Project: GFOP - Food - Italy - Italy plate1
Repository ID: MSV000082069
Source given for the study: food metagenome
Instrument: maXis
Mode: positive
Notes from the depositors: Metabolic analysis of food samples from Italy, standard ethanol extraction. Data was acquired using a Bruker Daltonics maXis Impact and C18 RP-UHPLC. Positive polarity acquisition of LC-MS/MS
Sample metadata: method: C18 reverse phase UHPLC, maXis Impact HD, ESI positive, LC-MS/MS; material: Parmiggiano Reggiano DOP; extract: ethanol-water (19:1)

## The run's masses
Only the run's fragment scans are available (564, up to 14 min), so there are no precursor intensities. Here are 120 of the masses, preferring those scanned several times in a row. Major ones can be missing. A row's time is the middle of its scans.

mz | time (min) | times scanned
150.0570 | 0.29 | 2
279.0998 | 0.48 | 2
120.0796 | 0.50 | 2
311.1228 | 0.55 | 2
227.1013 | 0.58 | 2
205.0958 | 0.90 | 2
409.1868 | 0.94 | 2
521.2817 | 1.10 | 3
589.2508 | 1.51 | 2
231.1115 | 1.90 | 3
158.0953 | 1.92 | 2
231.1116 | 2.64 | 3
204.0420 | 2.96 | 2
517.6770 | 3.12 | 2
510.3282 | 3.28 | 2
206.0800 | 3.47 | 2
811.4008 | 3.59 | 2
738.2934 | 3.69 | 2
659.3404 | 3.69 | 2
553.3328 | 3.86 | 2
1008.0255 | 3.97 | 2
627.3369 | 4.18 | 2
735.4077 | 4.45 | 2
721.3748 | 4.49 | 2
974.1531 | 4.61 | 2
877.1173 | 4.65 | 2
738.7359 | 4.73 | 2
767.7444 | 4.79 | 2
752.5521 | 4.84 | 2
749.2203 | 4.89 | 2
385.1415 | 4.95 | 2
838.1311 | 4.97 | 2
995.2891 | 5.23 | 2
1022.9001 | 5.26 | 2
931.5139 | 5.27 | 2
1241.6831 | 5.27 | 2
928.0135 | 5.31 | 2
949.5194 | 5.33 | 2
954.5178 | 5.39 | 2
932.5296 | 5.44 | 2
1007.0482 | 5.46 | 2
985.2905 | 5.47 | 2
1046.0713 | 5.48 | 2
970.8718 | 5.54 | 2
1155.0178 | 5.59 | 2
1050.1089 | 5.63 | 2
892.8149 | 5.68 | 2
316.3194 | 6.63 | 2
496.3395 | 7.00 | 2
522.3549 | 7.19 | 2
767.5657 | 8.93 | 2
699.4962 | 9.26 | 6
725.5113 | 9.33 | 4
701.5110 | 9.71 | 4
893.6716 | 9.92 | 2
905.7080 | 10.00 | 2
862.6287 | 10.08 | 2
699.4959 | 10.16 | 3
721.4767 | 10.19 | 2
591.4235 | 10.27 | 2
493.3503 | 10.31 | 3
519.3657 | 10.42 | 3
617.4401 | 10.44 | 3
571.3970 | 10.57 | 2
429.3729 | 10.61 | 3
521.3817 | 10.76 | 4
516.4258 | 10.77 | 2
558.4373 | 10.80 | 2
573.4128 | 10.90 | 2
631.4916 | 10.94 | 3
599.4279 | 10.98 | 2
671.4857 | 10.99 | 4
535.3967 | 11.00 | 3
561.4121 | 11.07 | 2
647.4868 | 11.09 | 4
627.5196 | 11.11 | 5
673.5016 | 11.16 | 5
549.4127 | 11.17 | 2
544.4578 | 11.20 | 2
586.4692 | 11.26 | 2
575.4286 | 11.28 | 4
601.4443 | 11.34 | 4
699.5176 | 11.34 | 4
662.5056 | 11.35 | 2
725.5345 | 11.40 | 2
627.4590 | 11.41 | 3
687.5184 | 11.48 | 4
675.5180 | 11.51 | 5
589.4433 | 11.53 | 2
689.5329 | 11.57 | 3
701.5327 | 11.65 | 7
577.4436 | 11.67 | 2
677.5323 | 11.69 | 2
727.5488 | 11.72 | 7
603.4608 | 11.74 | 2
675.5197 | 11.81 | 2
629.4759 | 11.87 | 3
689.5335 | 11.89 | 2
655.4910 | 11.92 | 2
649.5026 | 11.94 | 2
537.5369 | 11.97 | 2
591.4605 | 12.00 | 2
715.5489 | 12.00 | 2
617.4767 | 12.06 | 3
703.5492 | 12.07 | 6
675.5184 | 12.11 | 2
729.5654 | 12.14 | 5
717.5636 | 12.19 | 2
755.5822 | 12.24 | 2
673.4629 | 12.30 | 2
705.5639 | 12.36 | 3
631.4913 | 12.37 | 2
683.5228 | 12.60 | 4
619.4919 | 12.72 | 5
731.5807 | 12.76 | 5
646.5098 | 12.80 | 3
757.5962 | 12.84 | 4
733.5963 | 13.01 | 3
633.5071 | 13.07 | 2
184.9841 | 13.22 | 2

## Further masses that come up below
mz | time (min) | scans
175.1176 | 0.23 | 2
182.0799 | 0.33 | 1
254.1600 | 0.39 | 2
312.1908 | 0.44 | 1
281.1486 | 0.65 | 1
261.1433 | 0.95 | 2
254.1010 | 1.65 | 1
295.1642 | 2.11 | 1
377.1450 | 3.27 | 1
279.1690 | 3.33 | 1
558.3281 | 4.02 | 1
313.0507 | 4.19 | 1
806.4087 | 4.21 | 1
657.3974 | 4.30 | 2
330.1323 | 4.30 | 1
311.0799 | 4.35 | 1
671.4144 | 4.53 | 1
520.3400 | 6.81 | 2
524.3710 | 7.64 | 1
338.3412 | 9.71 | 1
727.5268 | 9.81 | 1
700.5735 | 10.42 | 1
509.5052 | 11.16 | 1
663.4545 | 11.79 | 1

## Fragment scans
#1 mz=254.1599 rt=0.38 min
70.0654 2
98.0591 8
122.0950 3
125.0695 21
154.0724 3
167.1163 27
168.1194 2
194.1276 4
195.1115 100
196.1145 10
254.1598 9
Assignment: [M+H]+ of C11H19N5O2; a weak lead is Verpacamide A, NC(N)=NCCCC1NC(=O)C2CCCN2C1=O or something close to it. Likely class: Carboxylic acids and derivatives.
Peaks: 98.0591 = C5H8NO+ loss of C6H12N4O; 125.0695 = C6H9N2O+ loss of C5H11N3O; 167.1163 = C9H15N2O+ loss of C2H5N3O; 194.1276 = C10H16N3O+ loss of CH4N2O; 195.1115 = C10H15N2O2+ loss of CH5N3; 254.1598 = C11H20N5O2+ (precursor)

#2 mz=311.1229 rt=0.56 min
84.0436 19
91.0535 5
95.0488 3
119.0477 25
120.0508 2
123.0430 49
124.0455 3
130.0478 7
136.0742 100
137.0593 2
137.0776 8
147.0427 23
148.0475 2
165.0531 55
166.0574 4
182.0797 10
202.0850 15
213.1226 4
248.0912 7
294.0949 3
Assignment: [M+H]+, C14H18N2O6, OC(=O)C(N)CCC(=O)NC(Cc1ccc(O)cc1)C(=O)O, Glutamyltyrosine [level 2]. (Organic acids and derivatives > Carboxylic acids and derivatives).
Peaks: 84.0436 = C4H6NO+; 91.0535 = C7H7+ benzyl/tropylium; 95.0488 = C6H7O+; 119.0477 = C8H7O+ loss of C6H12N2O5; 123.0430 = C7H7O2+ loss of C7H12N2O4; 130.0478 = C5H8NO3+ loss of C9H11NO3; 136.0742 = C8H10NO+ tyrosine immonium; 147.0427 = C9H7O2+ loss of C5H12N2O4; 165.0531 = C9H9O3+ loss of C5H10N2O3; 182.0797 = C9H12NO3+ loss of C5H7NO3; 202.0850 = C12H12NO2+ loss of C2H7NO4; 248.0912 = C13H14NO4+ loss of CH5NO2; 294.0949 = C14H16NO6+ loss of NH3

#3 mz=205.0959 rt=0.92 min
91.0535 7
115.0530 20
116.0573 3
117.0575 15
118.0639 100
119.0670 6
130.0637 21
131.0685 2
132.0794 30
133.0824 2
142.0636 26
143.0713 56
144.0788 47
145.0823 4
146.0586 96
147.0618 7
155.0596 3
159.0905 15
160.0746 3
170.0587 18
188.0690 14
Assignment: [M+H]+ of Tryptophan (C11H12N2O2); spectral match. NC(Cc1c[nH]c2ccccc12)C(=O)O.
Peaks: 91.0535 = C7H7+ loss of C4H6N2O2; 115.0530 = C9H7+ loss of C2H6N2O2; 118.0639 = C8H8N+ loss of C3H5NO2; 130.0637 = C9H8N+ indolylmethyl (quinolinium); 132.0794 = C9H10N+ loss of C2H3NO2; 142.0636 = C10H8N+ loss of CH5NO2; 144.0788 = C10H10N+ loss of CH3NO2; 146.0586 = C9H8NO+ loss of C2H5NO; 159.0905 = C10H11N2+ tryptophan immonium; 170.0587 = C11H8NO+ loss of H2O + NH3; 188.0690 = C11H10NO2+ loss of NH3

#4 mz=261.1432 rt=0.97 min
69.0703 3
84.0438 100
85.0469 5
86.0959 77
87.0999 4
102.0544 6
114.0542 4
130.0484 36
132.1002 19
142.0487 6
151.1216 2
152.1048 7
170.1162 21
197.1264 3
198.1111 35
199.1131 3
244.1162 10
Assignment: Putatively gamma-Glutamylleucine (C11H20N2O5, [M+H]+): CC(C)CC(NC(=O)CCC(N)C(=O)O)C(=O)O No standard was run, so an isomer is possible.
Peaks: 84.0438 = C4H6NO+ loss of C7H15NO4; 86.0959 = C5H12N+ loss of C6H9NO5; 114.0542 = C5H8NO2+ loss of C6H13NO3; 130.0484 = C5H8NO3+ loss of C6H13NO2; 132.1002 = C6H14NO2+ loss of C5H7NO3; 142.0487 = C6H8NO3+ loss of C5H13NO2; 152.1048 = C9H14NO+ loss of C2H7NO4; 170.1162 = C9H16NO2+ loss of C2H5NO3; 197.1264 = C10H17N2O2+ loss of CH2O2 + H2O; 198.1111 = C10H16NO3+ loss of CH5NO2

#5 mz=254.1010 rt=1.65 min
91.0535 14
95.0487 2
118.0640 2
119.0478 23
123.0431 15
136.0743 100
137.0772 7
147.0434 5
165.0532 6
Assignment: Tentatively N-Lactoyl-tyrosine (N-Lac-Tyr), CC(O)C(=O)NC(Cc1ccc(O)cc1)C(=O)O (C12H15NO5, [M+H]+). Likely class: Carboxylic acids and derivatives.
Peaks: 91.0535 = C7H7+ loss of C5H9NO5; 119.0478 = C8H7O+ loss of C4H9NO4; 123.0431 = C7H7O2+ loss of C5H9NO3; 136.0743 = C8H10NO+ loss of C4H6O4; 147.0434 = C9H7O2+ loss of C3H9NO3; 165.0532 = C9H9O3+ loss of C3H7NO2
Structure candidates for C12H15NO5 [M+H]+, most likely first: N-Lactoyl-tyrosine (N-Lac-Tyr), CC(O)C(=O)NC(Cc1ccc(O)cc1)C(=O)O: 0.67; not listed: 0.33

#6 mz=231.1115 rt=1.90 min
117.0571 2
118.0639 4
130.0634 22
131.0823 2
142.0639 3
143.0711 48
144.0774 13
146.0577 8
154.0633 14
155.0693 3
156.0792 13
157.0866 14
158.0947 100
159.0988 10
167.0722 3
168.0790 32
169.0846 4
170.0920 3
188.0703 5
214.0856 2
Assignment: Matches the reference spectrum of Tetrahydroharman-3-carboxylic acid. Formula C13H14N2O2, ion [M+H]+, structure CC1NC(C(=O)O)Cc2c1[nH]c1ccccc21.
Peaks: 118.0639 = C8H8N+ loss of C5H7NO2; 130.0634 = C9H8N+ indolylmethyl (quinolinium); 142.0639 = C10H8N+ loss of C3H7NO2; 146.0577 = C9H8NO+ loss of C4H7NO; 154.0633 = C11H8N+ loss of C2H7NO2; 156.0792 = C11H10N+ loss of C2H5NO2; 158.0947 = C11H12N+ loss of C2H3NO2; 168.0790 = C12H10N+ loss of CH5NO2; 188.0703 = C11H10NO2+ loss of C2H5N; 214.0856 = C13H12NO2+ loss of NH3

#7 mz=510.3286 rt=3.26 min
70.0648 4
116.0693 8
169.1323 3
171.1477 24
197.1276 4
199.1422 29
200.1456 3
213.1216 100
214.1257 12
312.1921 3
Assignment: [M+H]+ of C25H43N5O6; probably CC(C)C(N)C(=O)NC(C(=O)NC(C(=O)N1CCCC1C(=O)N1CCCC1C(=O)O)C(C)C)C(C)C or a near isomer.
Peaks: 116.0693 = C5H10NO2+; 171.1477 = C9H19N2O+; 199.1422 = C10H19N2O2+; 213.1216 = C10H17N2O3+

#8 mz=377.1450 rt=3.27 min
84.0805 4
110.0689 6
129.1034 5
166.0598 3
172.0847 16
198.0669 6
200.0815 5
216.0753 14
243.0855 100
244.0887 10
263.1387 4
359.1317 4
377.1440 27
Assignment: Tentative: Riboflavin (C17H20N4O6, [M+H]+), Cc1cc2nc3c(=O)[nH]c(=O)nc-3n(CC(O)C(O)C(O)CO)c2cc1C, or a close isomer. (Organoheterocyclic compounds > Pteridines and derivatives).
Peaks: 172.0847 = C10H10N3+; 359.1317 = C17H19N4O5+ loss of H2O; 377.1440 = C17H21N4O6+ (precursor)

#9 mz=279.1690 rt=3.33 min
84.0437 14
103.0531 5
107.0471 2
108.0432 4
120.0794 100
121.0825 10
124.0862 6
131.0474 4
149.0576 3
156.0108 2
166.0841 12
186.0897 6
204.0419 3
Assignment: [M+H]+ of C15H22N2O3; a weak lead is H-Phe-Leu-OH, CC(C)CC(NC(=O)C(N)Cc1ccccc1)C(=O)O or something close to it.
Peaks: 84.0437 = C4H6NO+ loss of C11H17NO2; 103.0531 = C8H7+ loss of C7H16N2O3; 108.0432 = C6H6NO+ loss of C9H17NO2; 120.0794 = C8H10N+ loss of C7H13NO3; 166.0841 = C9H12NO2+ loss of C6H11NO; 186.0897 = C12H12NO+

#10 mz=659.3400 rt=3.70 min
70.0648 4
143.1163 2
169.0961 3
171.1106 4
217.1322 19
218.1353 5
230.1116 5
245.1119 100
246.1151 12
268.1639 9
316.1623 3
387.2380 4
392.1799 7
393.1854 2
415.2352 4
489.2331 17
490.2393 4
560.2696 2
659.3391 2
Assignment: [M+H]+ of C32H46N6O9; probably CC(NC(=O)C(N)C(C)C)C(=O)N1CCCC1C(=O)NC(Cc1ccccc1)C(=O)N1CCCC1C(=O)NC(CCC(=O)O)C(=O)O or a near isomer. Likely class: Carboxylic acids and derivatives.
Peaks: 70.0648 = C4H8N+; 171.1106 = C8H15N2O2+; 217.1322 = C13H17N2O+; 230.1116 = C9H16N3O4+; 268.1639 = C13H22N3O3+; 659.3391 = C32H47N6O9+ (precursor)

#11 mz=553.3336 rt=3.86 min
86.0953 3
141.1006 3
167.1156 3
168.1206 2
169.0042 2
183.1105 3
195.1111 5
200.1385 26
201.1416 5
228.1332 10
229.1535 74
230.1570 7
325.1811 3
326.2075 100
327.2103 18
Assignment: [M+H]+ of C26H44N6O7; a weak lead is CCC(C)C(NC(=O)C(N)CC(N)=O)C(=O)N1CCCC1C(=O)N1CCCC1C(=O)NC(CC(C)C)C(=O)O or something close to it. Likely class: Polypeptides.
Peaks: 195.1111 = C10H15N2O2+; 200.1385 = C9H18N3O2+; 228.1332 = C10H18N3O3+; 229.1535 = C11H21N2O3+

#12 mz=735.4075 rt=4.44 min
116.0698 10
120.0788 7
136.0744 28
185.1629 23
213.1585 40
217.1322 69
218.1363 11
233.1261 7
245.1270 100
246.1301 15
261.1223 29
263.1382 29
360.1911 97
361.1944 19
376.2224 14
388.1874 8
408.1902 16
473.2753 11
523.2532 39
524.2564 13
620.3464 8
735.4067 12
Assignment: [M+H]+ of C39H54N6O8; a weak lead is CC(C)CC(N)C(=O)NC(C(=O)NC(Cc1ccc(O)cc1)C(=O)N1CCCC1C(=O)NC(Cc1ccccc1)C(=O)N1CCCC1C(=O)O)C(C)C or something close to it.
Peaks: 116.0698 = C5H10NO2+; 120.0788 = C8H10N+; 136.0744 = C8H10NO+; 185.1629 = C10H21N2O+; 213.1585 = C11H21N2O2+; 217.1322 = C13H17N2O+; 233.1261 = C13H17N2O2+; 245.1270 = C14H17N2O2+; 261.1223 = C14H17N2O3+; 263.1382 = C14H19N2O3+; 388.1874 = C25H26NO3+; 523.2532 = C28H35N4O6+; 735.4067 = C39H55N6O8+ (precursor)
Structure candidates for C39H54N6O8 [M+H]+, most likely first: CC(C)CC(N)C(=O)NC(C(=O)NC(Cc1ccc(O)cc1)C(=O)N1CCCC1C(=O)NC(Cc1ccccc1)C(=O)N1CCCC1C(=O)O)C(C)C: 0.38; CCC(C)C(NC(=O)C(N)C(C)C)C(=O)NC(Cc1ccc(O)cc1)C(=O)N1CCCC1C(=O)NC(Cc1ccccc1)C(=O)N1CCCC1C(=O)O (in silico): 0.03; not listed: 0.59

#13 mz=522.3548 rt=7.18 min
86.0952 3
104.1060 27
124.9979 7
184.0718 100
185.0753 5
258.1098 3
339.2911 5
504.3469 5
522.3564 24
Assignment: Lipid: LPC 18:1 (C26H52NO7P, [M+H]+).
Peaks: 104.1060 = C5H14NO+; 124.9979 = C2H6O4P+; 184.0718 = C5H15NO4P+; 522.3564 = C26H53NO7P+ (precursor)

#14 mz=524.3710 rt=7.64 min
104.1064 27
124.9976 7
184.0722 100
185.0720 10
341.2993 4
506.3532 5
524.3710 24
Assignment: LPC 18:0, C26H54NO7P, [M+H]+; lysophosphatidylcholine by its class-specific fragments.
Peaks: 104.1064 = C5H14NO+; 124.9976 = C2H6O4P+; 184.0722 = C5H15NO4P+; 341.2993 = C21H41O3+ loss of C5H14NO4P; 506.3532 = C26H53NO6P+ loss of H2O; 524.3710 = C26H55NO7P+ (precursor)

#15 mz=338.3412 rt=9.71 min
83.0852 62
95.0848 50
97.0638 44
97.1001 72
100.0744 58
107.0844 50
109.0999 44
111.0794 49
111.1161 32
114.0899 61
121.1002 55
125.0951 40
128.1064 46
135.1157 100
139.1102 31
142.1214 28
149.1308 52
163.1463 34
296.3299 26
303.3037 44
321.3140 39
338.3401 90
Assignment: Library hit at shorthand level: FA 22:1 amide | C22H43NO | [M+H]+. Belongs to fatty acid amide.
Peaks: 83.0852 = C6H11+; 95.0848 = C7H11+; 97.0638 = C6H9O+; 97.1001 = C7H13+; 100.0744 = C5H10NO+; 107.0844 = C8H11+; 109.0999 = C8H13+; 111.0794 = C7H11O+; 111.1161 = C8H15+; 114.0899 = C6H12NO+; 121.1002 = C9H13+; 125.0951 = C8H13O+; 128.1064 = C7H14NO+; 135.1157 = C10H15+; 139.1102 = C9H15O+ loss of C13H29N; 142.1214 = C8H16NO+ loss of C14H28; 149.1308 = C11H17+; 163.1463 = C12H19+; 303.3037 = C22H39+ loss of H2O + NH3; 321.3140 = C22H41O+ loss of NH3; 338.3401 = C22H44NO+ (precursor)

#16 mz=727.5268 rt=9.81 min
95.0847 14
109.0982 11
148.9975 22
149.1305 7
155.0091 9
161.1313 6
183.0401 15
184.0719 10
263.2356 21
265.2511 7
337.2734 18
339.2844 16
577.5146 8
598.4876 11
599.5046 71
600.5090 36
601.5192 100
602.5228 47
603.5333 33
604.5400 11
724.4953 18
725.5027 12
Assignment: [M+H]+ of C41H75O8P; a weak lead is CCCCCC=CCC=CCCCCCCCC(=O)OC(COC(=O)CCCCCCCC=CCCCCCCCC)COP(=O)(O)OCC or something close to it.
Peaks: 95.0847 = C7H11+; 148.9975 = C4H6O4P+; 149.1305 = C11H17+; 155.0091 = C3H8O5P+; 161.1313 = C12H17+; 183.0401 = C5H12O5P+; 263.2356 = C18H31O+; 265.2511 = C18H33O+; 337.2734 = C21H37O3+; 339.2844 = C21H39O3+; 577.5146 = C37H69O4+ loss of C4H7O4P; 601.5192 = C39H69O4+ loss of C2H7O4P; 603.5333 = C39H71O4+ loss of C2H5O4P

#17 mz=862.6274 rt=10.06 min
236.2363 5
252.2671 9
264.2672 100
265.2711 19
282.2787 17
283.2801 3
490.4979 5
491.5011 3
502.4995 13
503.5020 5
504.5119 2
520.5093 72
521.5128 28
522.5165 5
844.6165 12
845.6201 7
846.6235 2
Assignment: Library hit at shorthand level: Hex2Cer 18:1;O2/16:0 | C46H87NO13 | [M+H]+. (dihexosylceramide).
Peaks: 252.2671 = C17H34N+; 264.2672 = C18H34N+; 282.2787 = C18H36NO+; 490.4979 = C33H64NO+; 504.5119 = C34H66NO+; 520.5093 = C34H66NO2+

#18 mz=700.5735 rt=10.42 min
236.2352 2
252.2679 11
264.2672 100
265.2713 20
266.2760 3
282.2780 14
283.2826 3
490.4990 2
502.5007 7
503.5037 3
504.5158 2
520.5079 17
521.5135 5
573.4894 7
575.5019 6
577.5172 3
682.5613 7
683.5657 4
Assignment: hexosylceramide; HexCer 18:1;O2/16:0; C40H77NO8; [M+H]+.
Peaks: 252.2679 = C17H34N+; 264.2672 = C18H34N+; 282.2780 = C18H36NO+; 520.5079 = C34H66NO2+ loss of C6H12O6; 575.5019 = C37H67O4+; 682.5613 = C40H76NO7+ loss of H2O

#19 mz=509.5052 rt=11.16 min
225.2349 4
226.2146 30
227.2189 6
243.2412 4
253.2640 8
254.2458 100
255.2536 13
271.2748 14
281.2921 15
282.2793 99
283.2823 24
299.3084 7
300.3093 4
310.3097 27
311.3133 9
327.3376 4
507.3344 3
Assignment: [M+H]+ of C32H64N2O2; a weak lead is N-[2-(tetradecanoylamino)ethyl]hexadecanamide, CCCCCCCCCCCCCCCC(=O)NCCNC(=O)CCCCCCCCCCCCC or something close to it.
Peaks: 226.2146 = C14H28NO+; 243.2412 = C14H31N2O+; 253.2640 = C16H33N2+; 254.2458 = C16H32NO+; 281.2921 = C18H37N2+; 282.2793 = C18H36NO+; 310.3097 = C20H40NO+ loss of C12H25NO

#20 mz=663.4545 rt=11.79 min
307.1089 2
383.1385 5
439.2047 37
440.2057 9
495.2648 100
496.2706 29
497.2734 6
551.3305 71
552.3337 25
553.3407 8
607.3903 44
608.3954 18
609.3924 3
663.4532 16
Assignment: Putatively Tris(2,4-di-tert-butylphenyl)phosphate (C42H63O4P, [M+H]+): CC(C)(C)c1ccc(OP(=O)(Oc2ccc(C(C)(C)C)cc2C(C)(C)C)Oc2ccc(C(C)(C)C)cc2C(C)(C)C)c(C(C)(C)C)c1.
Peaks: 383.1385 = C22H24O4P+; 495.2648 = C30H40O4P+ loss of C12H24; 553.3407 = C34H50O4P+ loss of C8H14; 607.3903 = C38H56O4P+ loss of C4H8; 663.4532 = C42H64O4P+ (precursor)

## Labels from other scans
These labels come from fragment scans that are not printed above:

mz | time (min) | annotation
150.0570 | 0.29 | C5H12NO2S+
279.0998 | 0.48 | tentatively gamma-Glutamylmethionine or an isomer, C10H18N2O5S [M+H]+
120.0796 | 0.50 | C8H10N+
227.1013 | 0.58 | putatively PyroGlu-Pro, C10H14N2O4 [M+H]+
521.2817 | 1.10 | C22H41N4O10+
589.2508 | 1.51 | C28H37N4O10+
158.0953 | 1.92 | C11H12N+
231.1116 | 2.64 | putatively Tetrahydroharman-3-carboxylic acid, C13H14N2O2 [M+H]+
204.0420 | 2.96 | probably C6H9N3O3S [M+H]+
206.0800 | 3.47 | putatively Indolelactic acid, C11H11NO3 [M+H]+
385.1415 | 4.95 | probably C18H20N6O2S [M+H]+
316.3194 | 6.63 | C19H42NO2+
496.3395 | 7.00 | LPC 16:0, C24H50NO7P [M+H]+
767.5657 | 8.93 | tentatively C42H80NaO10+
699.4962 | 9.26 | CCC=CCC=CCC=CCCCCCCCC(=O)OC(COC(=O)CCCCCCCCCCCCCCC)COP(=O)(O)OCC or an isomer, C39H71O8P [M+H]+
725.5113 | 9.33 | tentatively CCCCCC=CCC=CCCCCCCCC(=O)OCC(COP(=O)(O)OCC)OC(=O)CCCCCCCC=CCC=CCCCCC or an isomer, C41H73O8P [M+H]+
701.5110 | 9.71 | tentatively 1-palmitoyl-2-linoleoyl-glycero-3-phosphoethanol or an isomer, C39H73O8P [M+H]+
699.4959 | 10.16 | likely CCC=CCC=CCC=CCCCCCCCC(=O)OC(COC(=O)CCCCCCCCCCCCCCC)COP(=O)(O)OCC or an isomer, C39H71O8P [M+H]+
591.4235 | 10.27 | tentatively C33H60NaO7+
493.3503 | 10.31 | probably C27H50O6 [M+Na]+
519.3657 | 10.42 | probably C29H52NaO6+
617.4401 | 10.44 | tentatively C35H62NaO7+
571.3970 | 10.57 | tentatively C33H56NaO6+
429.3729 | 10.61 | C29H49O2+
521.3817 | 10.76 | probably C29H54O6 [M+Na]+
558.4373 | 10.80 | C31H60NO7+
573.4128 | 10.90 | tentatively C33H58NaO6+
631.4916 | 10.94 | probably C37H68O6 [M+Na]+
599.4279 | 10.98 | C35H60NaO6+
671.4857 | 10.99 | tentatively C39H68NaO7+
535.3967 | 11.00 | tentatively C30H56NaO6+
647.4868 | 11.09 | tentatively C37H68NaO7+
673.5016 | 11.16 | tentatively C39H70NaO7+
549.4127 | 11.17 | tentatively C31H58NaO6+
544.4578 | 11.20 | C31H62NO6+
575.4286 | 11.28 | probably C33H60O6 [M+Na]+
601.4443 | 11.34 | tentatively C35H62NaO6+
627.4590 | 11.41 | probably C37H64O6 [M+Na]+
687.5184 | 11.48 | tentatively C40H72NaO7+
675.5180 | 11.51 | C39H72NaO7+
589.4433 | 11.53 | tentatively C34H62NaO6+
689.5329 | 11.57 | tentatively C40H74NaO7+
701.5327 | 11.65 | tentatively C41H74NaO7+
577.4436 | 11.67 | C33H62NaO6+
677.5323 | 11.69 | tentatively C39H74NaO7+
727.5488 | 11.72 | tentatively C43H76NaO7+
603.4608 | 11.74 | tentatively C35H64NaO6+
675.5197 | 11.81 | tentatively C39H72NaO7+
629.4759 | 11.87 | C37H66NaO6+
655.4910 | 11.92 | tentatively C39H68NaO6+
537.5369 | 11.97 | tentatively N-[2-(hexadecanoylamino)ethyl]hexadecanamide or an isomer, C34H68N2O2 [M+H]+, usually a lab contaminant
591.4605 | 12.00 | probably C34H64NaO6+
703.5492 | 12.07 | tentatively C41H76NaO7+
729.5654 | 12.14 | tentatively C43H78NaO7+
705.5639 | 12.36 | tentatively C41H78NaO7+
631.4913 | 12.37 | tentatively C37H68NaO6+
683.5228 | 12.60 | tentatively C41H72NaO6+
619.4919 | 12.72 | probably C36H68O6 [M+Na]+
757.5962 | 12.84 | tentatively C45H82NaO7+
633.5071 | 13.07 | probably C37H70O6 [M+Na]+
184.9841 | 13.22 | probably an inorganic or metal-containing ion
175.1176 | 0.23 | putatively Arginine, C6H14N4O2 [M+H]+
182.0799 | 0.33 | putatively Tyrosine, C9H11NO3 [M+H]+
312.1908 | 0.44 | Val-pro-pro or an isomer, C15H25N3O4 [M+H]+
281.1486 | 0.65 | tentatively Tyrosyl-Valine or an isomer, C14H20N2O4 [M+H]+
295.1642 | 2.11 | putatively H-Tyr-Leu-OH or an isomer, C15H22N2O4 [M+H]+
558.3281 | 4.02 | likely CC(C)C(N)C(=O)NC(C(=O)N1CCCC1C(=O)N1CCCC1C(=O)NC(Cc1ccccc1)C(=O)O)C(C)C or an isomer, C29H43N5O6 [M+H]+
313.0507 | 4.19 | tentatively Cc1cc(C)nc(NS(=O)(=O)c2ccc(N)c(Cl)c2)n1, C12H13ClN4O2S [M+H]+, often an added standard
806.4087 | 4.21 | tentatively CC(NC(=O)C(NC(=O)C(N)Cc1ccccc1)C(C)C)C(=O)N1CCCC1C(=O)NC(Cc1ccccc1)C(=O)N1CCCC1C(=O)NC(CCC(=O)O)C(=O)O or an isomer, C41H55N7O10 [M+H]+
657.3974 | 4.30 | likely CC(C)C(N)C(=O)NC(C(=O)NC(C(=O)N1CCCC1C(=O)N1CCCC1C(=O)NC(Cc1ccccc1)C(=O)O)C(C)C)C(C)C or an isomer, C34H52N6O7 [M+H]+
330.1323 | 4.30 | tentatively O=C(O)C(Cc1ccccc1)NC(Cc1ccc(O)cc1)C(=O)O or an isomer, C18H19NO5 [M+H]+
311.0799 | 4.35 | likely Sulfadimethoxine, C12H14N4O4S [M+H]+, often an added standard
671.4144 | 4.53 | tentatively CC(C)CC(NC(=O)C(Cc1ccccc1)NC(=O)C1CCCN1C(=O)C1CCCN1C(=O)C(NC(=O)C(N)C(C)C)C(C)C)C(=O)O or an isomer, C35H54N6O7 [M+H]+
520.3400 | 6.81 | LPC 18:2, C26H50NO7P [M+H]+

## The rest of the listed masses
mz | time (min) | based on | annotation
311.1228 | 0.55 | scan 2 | putatively Glutamyltyrosine, C14H18N2O6 [M+H]+
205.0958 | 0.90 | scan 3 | putatively Tryptophan, C11H12N2O2 [M+H]+
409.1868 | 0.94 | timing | probably [2M+H]+ of the molecule that gives 205.0958 (putatively Tryptophan)
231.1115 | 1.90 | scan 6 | putatively Tetrahydroharman-3-carboxylic acid, C13H14N2O2 [M+H]+
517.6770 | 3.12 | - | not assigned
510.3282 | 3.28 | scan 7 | likely CC(C)C(N)C(=O)NC(C(=O)NC(C(=O)N1CCCC1C(=O)N1CCCC1C(=O)O)C(C)C)C(C)C or an isomer, C25H43N5O6 [M+H]+
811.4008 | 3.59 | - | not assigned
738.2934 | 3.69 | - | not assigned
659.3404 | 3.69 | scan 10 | likely CC(NC(=O)C(N)C(C)C)C(=O)N1CCCC1C(=O)NC(Cc1ccccc1)C(=O)N1CCCC1C(=O)NC(CCC(=O)O)C(=O)O or an isomer, C32H46N6O9 [M+H]+
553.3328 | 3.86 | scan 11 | tentatively CCC(C)C(NC(=O)C(N)CC(N)=O)C(=O)N1CCCC1C(=O)N1CCCC1C(=O)NC(CC(C)C)C(=O)O or an isomer, C26H44N6O7 [M+H]+
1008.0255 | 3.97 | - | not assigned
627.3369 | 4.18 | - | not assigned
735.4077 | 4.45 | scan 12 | tentatively CC(C)CC(N)C(=O)NC(C(=O)NC(Cc1ccc(O)cc1)C(=O)N1CCCC1C(=O)NC(Cc1ccccc1)C(=O)N1CCCC1C(=O)O)C(C)C or an isomer, C39H54N6O8 [M+H]+
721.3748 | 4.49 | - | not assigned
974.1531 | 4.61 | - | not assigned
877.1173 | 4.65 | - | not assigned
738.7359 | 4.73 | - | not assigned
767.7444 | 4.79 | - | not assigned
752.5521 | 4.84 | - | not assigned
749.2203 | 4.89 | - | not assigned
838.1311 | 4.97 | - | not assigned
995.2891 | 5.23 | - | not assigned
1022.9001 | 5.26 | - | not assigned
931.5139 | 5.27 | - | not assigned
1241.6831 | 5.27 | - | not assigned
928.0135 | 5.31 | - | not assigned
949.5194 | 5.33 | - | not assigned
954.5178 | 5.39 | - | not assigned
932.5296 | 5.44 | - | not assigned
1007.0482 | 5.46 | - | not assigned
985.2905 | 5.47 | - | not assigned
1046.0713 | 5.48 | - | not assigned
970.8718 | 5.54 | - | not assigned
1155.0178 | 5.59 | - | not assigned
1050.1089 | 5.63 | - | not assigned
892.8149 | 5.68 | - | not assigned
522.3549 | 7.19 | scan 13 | LPC 18:1, C26H52NO7P [M+H]+
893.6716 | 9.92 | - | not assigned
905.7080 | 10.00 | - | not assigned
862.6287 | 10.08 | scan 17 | putatively Hex2Cer 18:1;O2/16:0, C46H87NO13 [M+H]+
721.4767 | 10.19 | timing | probably [M+Na]+ of the molecule that gives 699.4959 (C39H71O8P)
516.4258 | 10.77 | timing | probably [M+NH4]+ of the molecule that gives 521.3817 (C29H54O6)
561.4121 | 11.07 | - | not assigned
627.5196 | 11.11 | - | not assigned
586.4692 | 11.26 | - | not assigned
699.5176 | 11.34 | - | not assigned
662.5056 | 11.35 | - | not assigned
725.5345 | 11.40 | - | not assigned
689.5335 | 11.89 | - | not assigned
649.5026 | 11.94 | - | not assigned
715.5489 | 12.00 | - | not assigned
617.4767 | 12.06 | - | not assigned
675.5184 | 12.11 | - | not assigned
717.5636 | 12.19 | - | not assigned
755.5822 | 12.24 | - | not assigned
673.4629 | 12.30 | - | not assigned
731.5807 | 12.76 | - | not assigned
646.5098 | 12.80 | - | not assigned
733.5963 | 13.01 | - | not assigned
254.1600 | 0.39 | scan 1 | tentatively Verpacamide A or an isomer, C11H19N5O2 [M+H]+
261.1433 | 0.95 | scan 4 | putatively gamma-Glutamylleucine or an isomer, C11H20N2O5 [M+H]+
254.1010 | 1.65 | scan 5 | tentatively N-Lactoyl-tyrosine (N-Lac-Tyr), C12H15NO5 [M+H]+
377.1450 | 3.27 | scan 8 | tentatively Riboflavin or an isomer, C17H20N4O6 [M+H]+
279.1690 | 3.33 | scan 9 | tentatively H-Phe-Leu-OH or an isomer, C15H22N2O3 [M+H]+
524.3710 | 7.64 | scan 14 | LPC 18:0, C26H54NO7P [M+H]+
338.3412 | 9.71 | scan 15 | putatively FA 22:1 amide, C22H43NO [M+H]+, usually a lab contaminant
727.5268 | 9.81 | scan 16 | tentatively CCCCCC=CCC=CCCCCCCCC(=O)OC(COC(=O)CCCCCCCC=CCCCCCCCC)COP(=O)(O)OCC or an isomer, C41H75O8P [M+H]+
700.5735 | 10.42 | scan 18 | HexCer 18:1;O2/16:0, C40H77NO8 [M+H]+
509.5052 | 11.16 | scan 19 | tentatively N-[2-(tetradecanoylamino)ethyl]hexadecanamide or an isomer, C32H64N2O2 [M+H]+, usually a lab contaminant
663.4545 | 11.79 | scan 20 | putatively Tris(2,4-di-tert-butylphenyl)phosphate, C42H63O4P [M+H]+, usually a lab contaminant

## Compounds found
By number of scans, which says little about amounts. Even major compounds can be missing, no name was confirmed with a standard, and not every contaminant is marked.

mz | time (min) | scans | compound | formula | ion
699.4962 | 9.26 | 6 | CCC=CCC=CCC=CCCCCCCCC(=O)OC(COC(=O)CCCCCCCCCCCCCCC)COP(=O)(O)OCC or an isomer | C39H71O8P | [M+H]+
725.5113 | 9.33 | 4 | tentatively CCCCCC=CCC=CCCCCCCCC(=O)OCC(COP(=O)(O)OCC)OC(=O)CCCCCCCC=CCC=CCCCCC or an isomer | C41H73O8P | [M+H]+
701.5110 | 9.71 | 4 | tentatively 1-palmitoyl-2-linoleoyl-glycero-3-phosphoethanol or an isomer | C39H73O8P | [M+H]+
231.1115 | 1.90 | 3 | putatively Tetrahydroharman-3-carboxylic acid | C13H14N2O2 | [M+H]+
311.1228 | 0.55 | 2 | putatively Glutamyltyrosine | C14H18N2O6 | [M+H]+
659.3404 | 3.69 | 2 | likely CC(NC(=O)C(N)C(C)C)C(=O)N1CCCC1C(=O)NC(Cc1ccccc1)C(=O)N1CCCC1C(=O)NC(CCC(=O)O)C(=O)O or an isomer | C32H46N6O9 | [M+H]+
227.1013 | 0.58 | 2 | putatively PyroGlu-Pro | C10H14N2O4 | [M+H]+
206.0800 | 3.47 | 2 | putatively Indolelactic acid | C11H11NO3 | [M+H]+
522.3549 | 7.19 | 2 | LPC 18:1 | C26H52NO7P | [M+H]+
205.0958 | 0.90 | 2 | putatively Tryptophan | C11H12N2O2 | [M+H]+
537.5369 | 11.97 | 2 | tentatively N-[2-(hexadecanoylamino)ethyl]hexadecanamide or an isomer, usually a lab contaminant | C34H68N2O2 | [M+H]+
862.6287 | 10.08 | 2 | putatively Hex2Cer 18:1;O2/16:0 | C46H87NO13 | [M+H]+
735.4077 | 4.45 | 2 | tentatively CC(C)CC(N)C(=O)NC(C(=O)NC(Cc1ccc(O)cc1)C(=O)N1CCCC1C(=O)NC(Cc1ccccc1)C(=O)N1CCCC1C(=O)O)C(C)C or an isomer | C39H54N6O8 | [M+H]+
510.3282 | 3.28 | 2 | likely CC(C)C(N)C(=O)NC(C(=O)NC(C(=O)N1CCCC1C(=O)N1CCCC1C(=O)O)C(C)C)C(C)C or an isomer | C25H43N5O6 | [M+H]+
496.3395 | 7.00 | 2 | LPC 16:0 | C24H50NO7P | [M+H]+
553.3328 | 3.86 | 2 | tentatively CCC(C)C(NC(=O)C(N)CC(N)=O)C(=O)N1CCCC1C(=O)N1CCCC1C(=O)NC(CC(C)C)C(=O)O or an isomer | C26H44N6O7 | [M+H]+
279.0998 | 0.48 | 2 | tentatively gamma-Glutamylmethionine or an isomer | C10H18N2O5S | [M+H]+
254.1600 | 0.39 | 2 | tentatively Verpacamide A or an isomer | C11H19N5O2 | [M+H]+
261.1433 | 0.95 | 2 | putatively gamma-Glutamylleucine or an isomer | C11H20N2O5 | [M+H]+
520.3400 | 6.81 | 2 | LPC 18:2 | C26H50NO7P | [M+H]+
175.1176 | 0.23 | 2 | putatively Arginine | C6H14N4O2 | [M+H]+
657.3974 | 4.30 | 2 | likely CC(C)C(N)C(=O)NC(C(=O)NC(C(=O)N1CCCC1C(=O)N1CCCC1C(=O)NC(Cc1ccccc1)C(=O)O)C(C)C)C(C)C or an isomer | C34H52N6O7 | [M+H]+
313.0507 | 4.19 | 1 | tentatively Cc1cc(C)nc(NS(=O)(=O)c2ccc(N)c(Cl)c2)n1, often an added standard | C12H13ClN4O2S | [M+H]+
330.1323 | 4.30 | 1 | tentatively O=C(O)C(Cc1ccccc1)NC(Cc1ccc(O)cc1)C(=O)O or an isomer | C18H19NO5 | [M+H]+
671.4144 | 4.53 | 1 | tentatively CC(C)CC(NC(=O)C(Cc1ccccc1)NC(=O)C1CCCN1C(=O)C1CCCN1C(=O)C(NC(=O)C(N)C(C)C)C(C)C)C(=O)O or an isomer | C35H54N6O7 | [M+H]+
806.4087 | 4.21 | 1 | tentatively CC(NC(=O)C(NC(=O)C(N)Cc1ccccc1)C(C)C)C(=O)N1CCCC1C(=O)NC(Cc1ccccc1)C(=O)N1CCCC1C(=O)NC(CCC(=O)O)C(=O)O or an isomer | C41H55N7O10 | [M+H]+
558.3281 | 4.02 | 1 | likely CC(C)C(N)C(=O)NC(C(=O)N1CCCC1C(=O)N1CCCC1C(=O)NC(Cc1ccccc1)C(=O)O)C(C)C or an isomer | C29H43N5O6 | [M+H]+
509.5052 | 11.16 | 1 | tentatively N-[2-(tetradecanoylamino)ethyl]hexadecanamide or an isomer, usually a lab contaminant | C32H64N2O2 | [M+H]+
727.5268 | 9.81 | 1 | tentatively CCCCCC=CCC=CCCCCCCCC(=O)OC(COC(=O)CCCCCCCC=CCCCCCCCC)COP(=O)(O)OCC or an isomer | C41H75O8P | [M+H]+
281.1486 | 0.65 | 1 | tentatively Tyrosyl-Valine or an isomer | C14H20N2O4 | [M+H]+
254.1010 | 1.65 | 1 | tentatively N-Lactoyl-tyrosine (N-Lac-Tyr) | C12H15NO5 | [M+H]+
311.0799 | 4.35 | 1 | likely Sulfadimethoxine, often an added standard | C12H14N4O4S | [M+H]+
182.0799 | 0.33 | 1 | putatively Tyrosine | C9H11NO3 | [M+H]+
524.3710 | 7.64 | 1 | LPC 18:0 | C26H54NO7P | [M+H]+
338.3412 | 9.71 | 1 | putatively FA 22:1 amide, usually a lab contaminant | C22H43NO | [M+H]+
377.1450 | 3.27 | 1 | tentatively Riboflavin or an isomer | C17H20N4O6 | [M+H]+
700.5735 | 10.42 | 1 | HexCer 18:1;O2/16:0 | C40H77NO8 | [M+H]+
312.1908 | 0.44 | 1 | Val-pro-pro or an isomer | C15H25N3O4 | [M+H]+
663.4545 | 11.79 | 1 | putatively Tris(2,4-di-tert-butylphenyl)phosphate, usually a lab contaminant | C42H63O4P | [M+H]+
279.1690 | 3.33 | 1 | tentatively H-Phe-Leu-OH or an isomer | C15H22N2O3 | [M+H]+
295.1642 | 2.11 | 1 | putatively H-Tyr-Leu-OH or an isomer | C15H22N2O4 | [M+H]+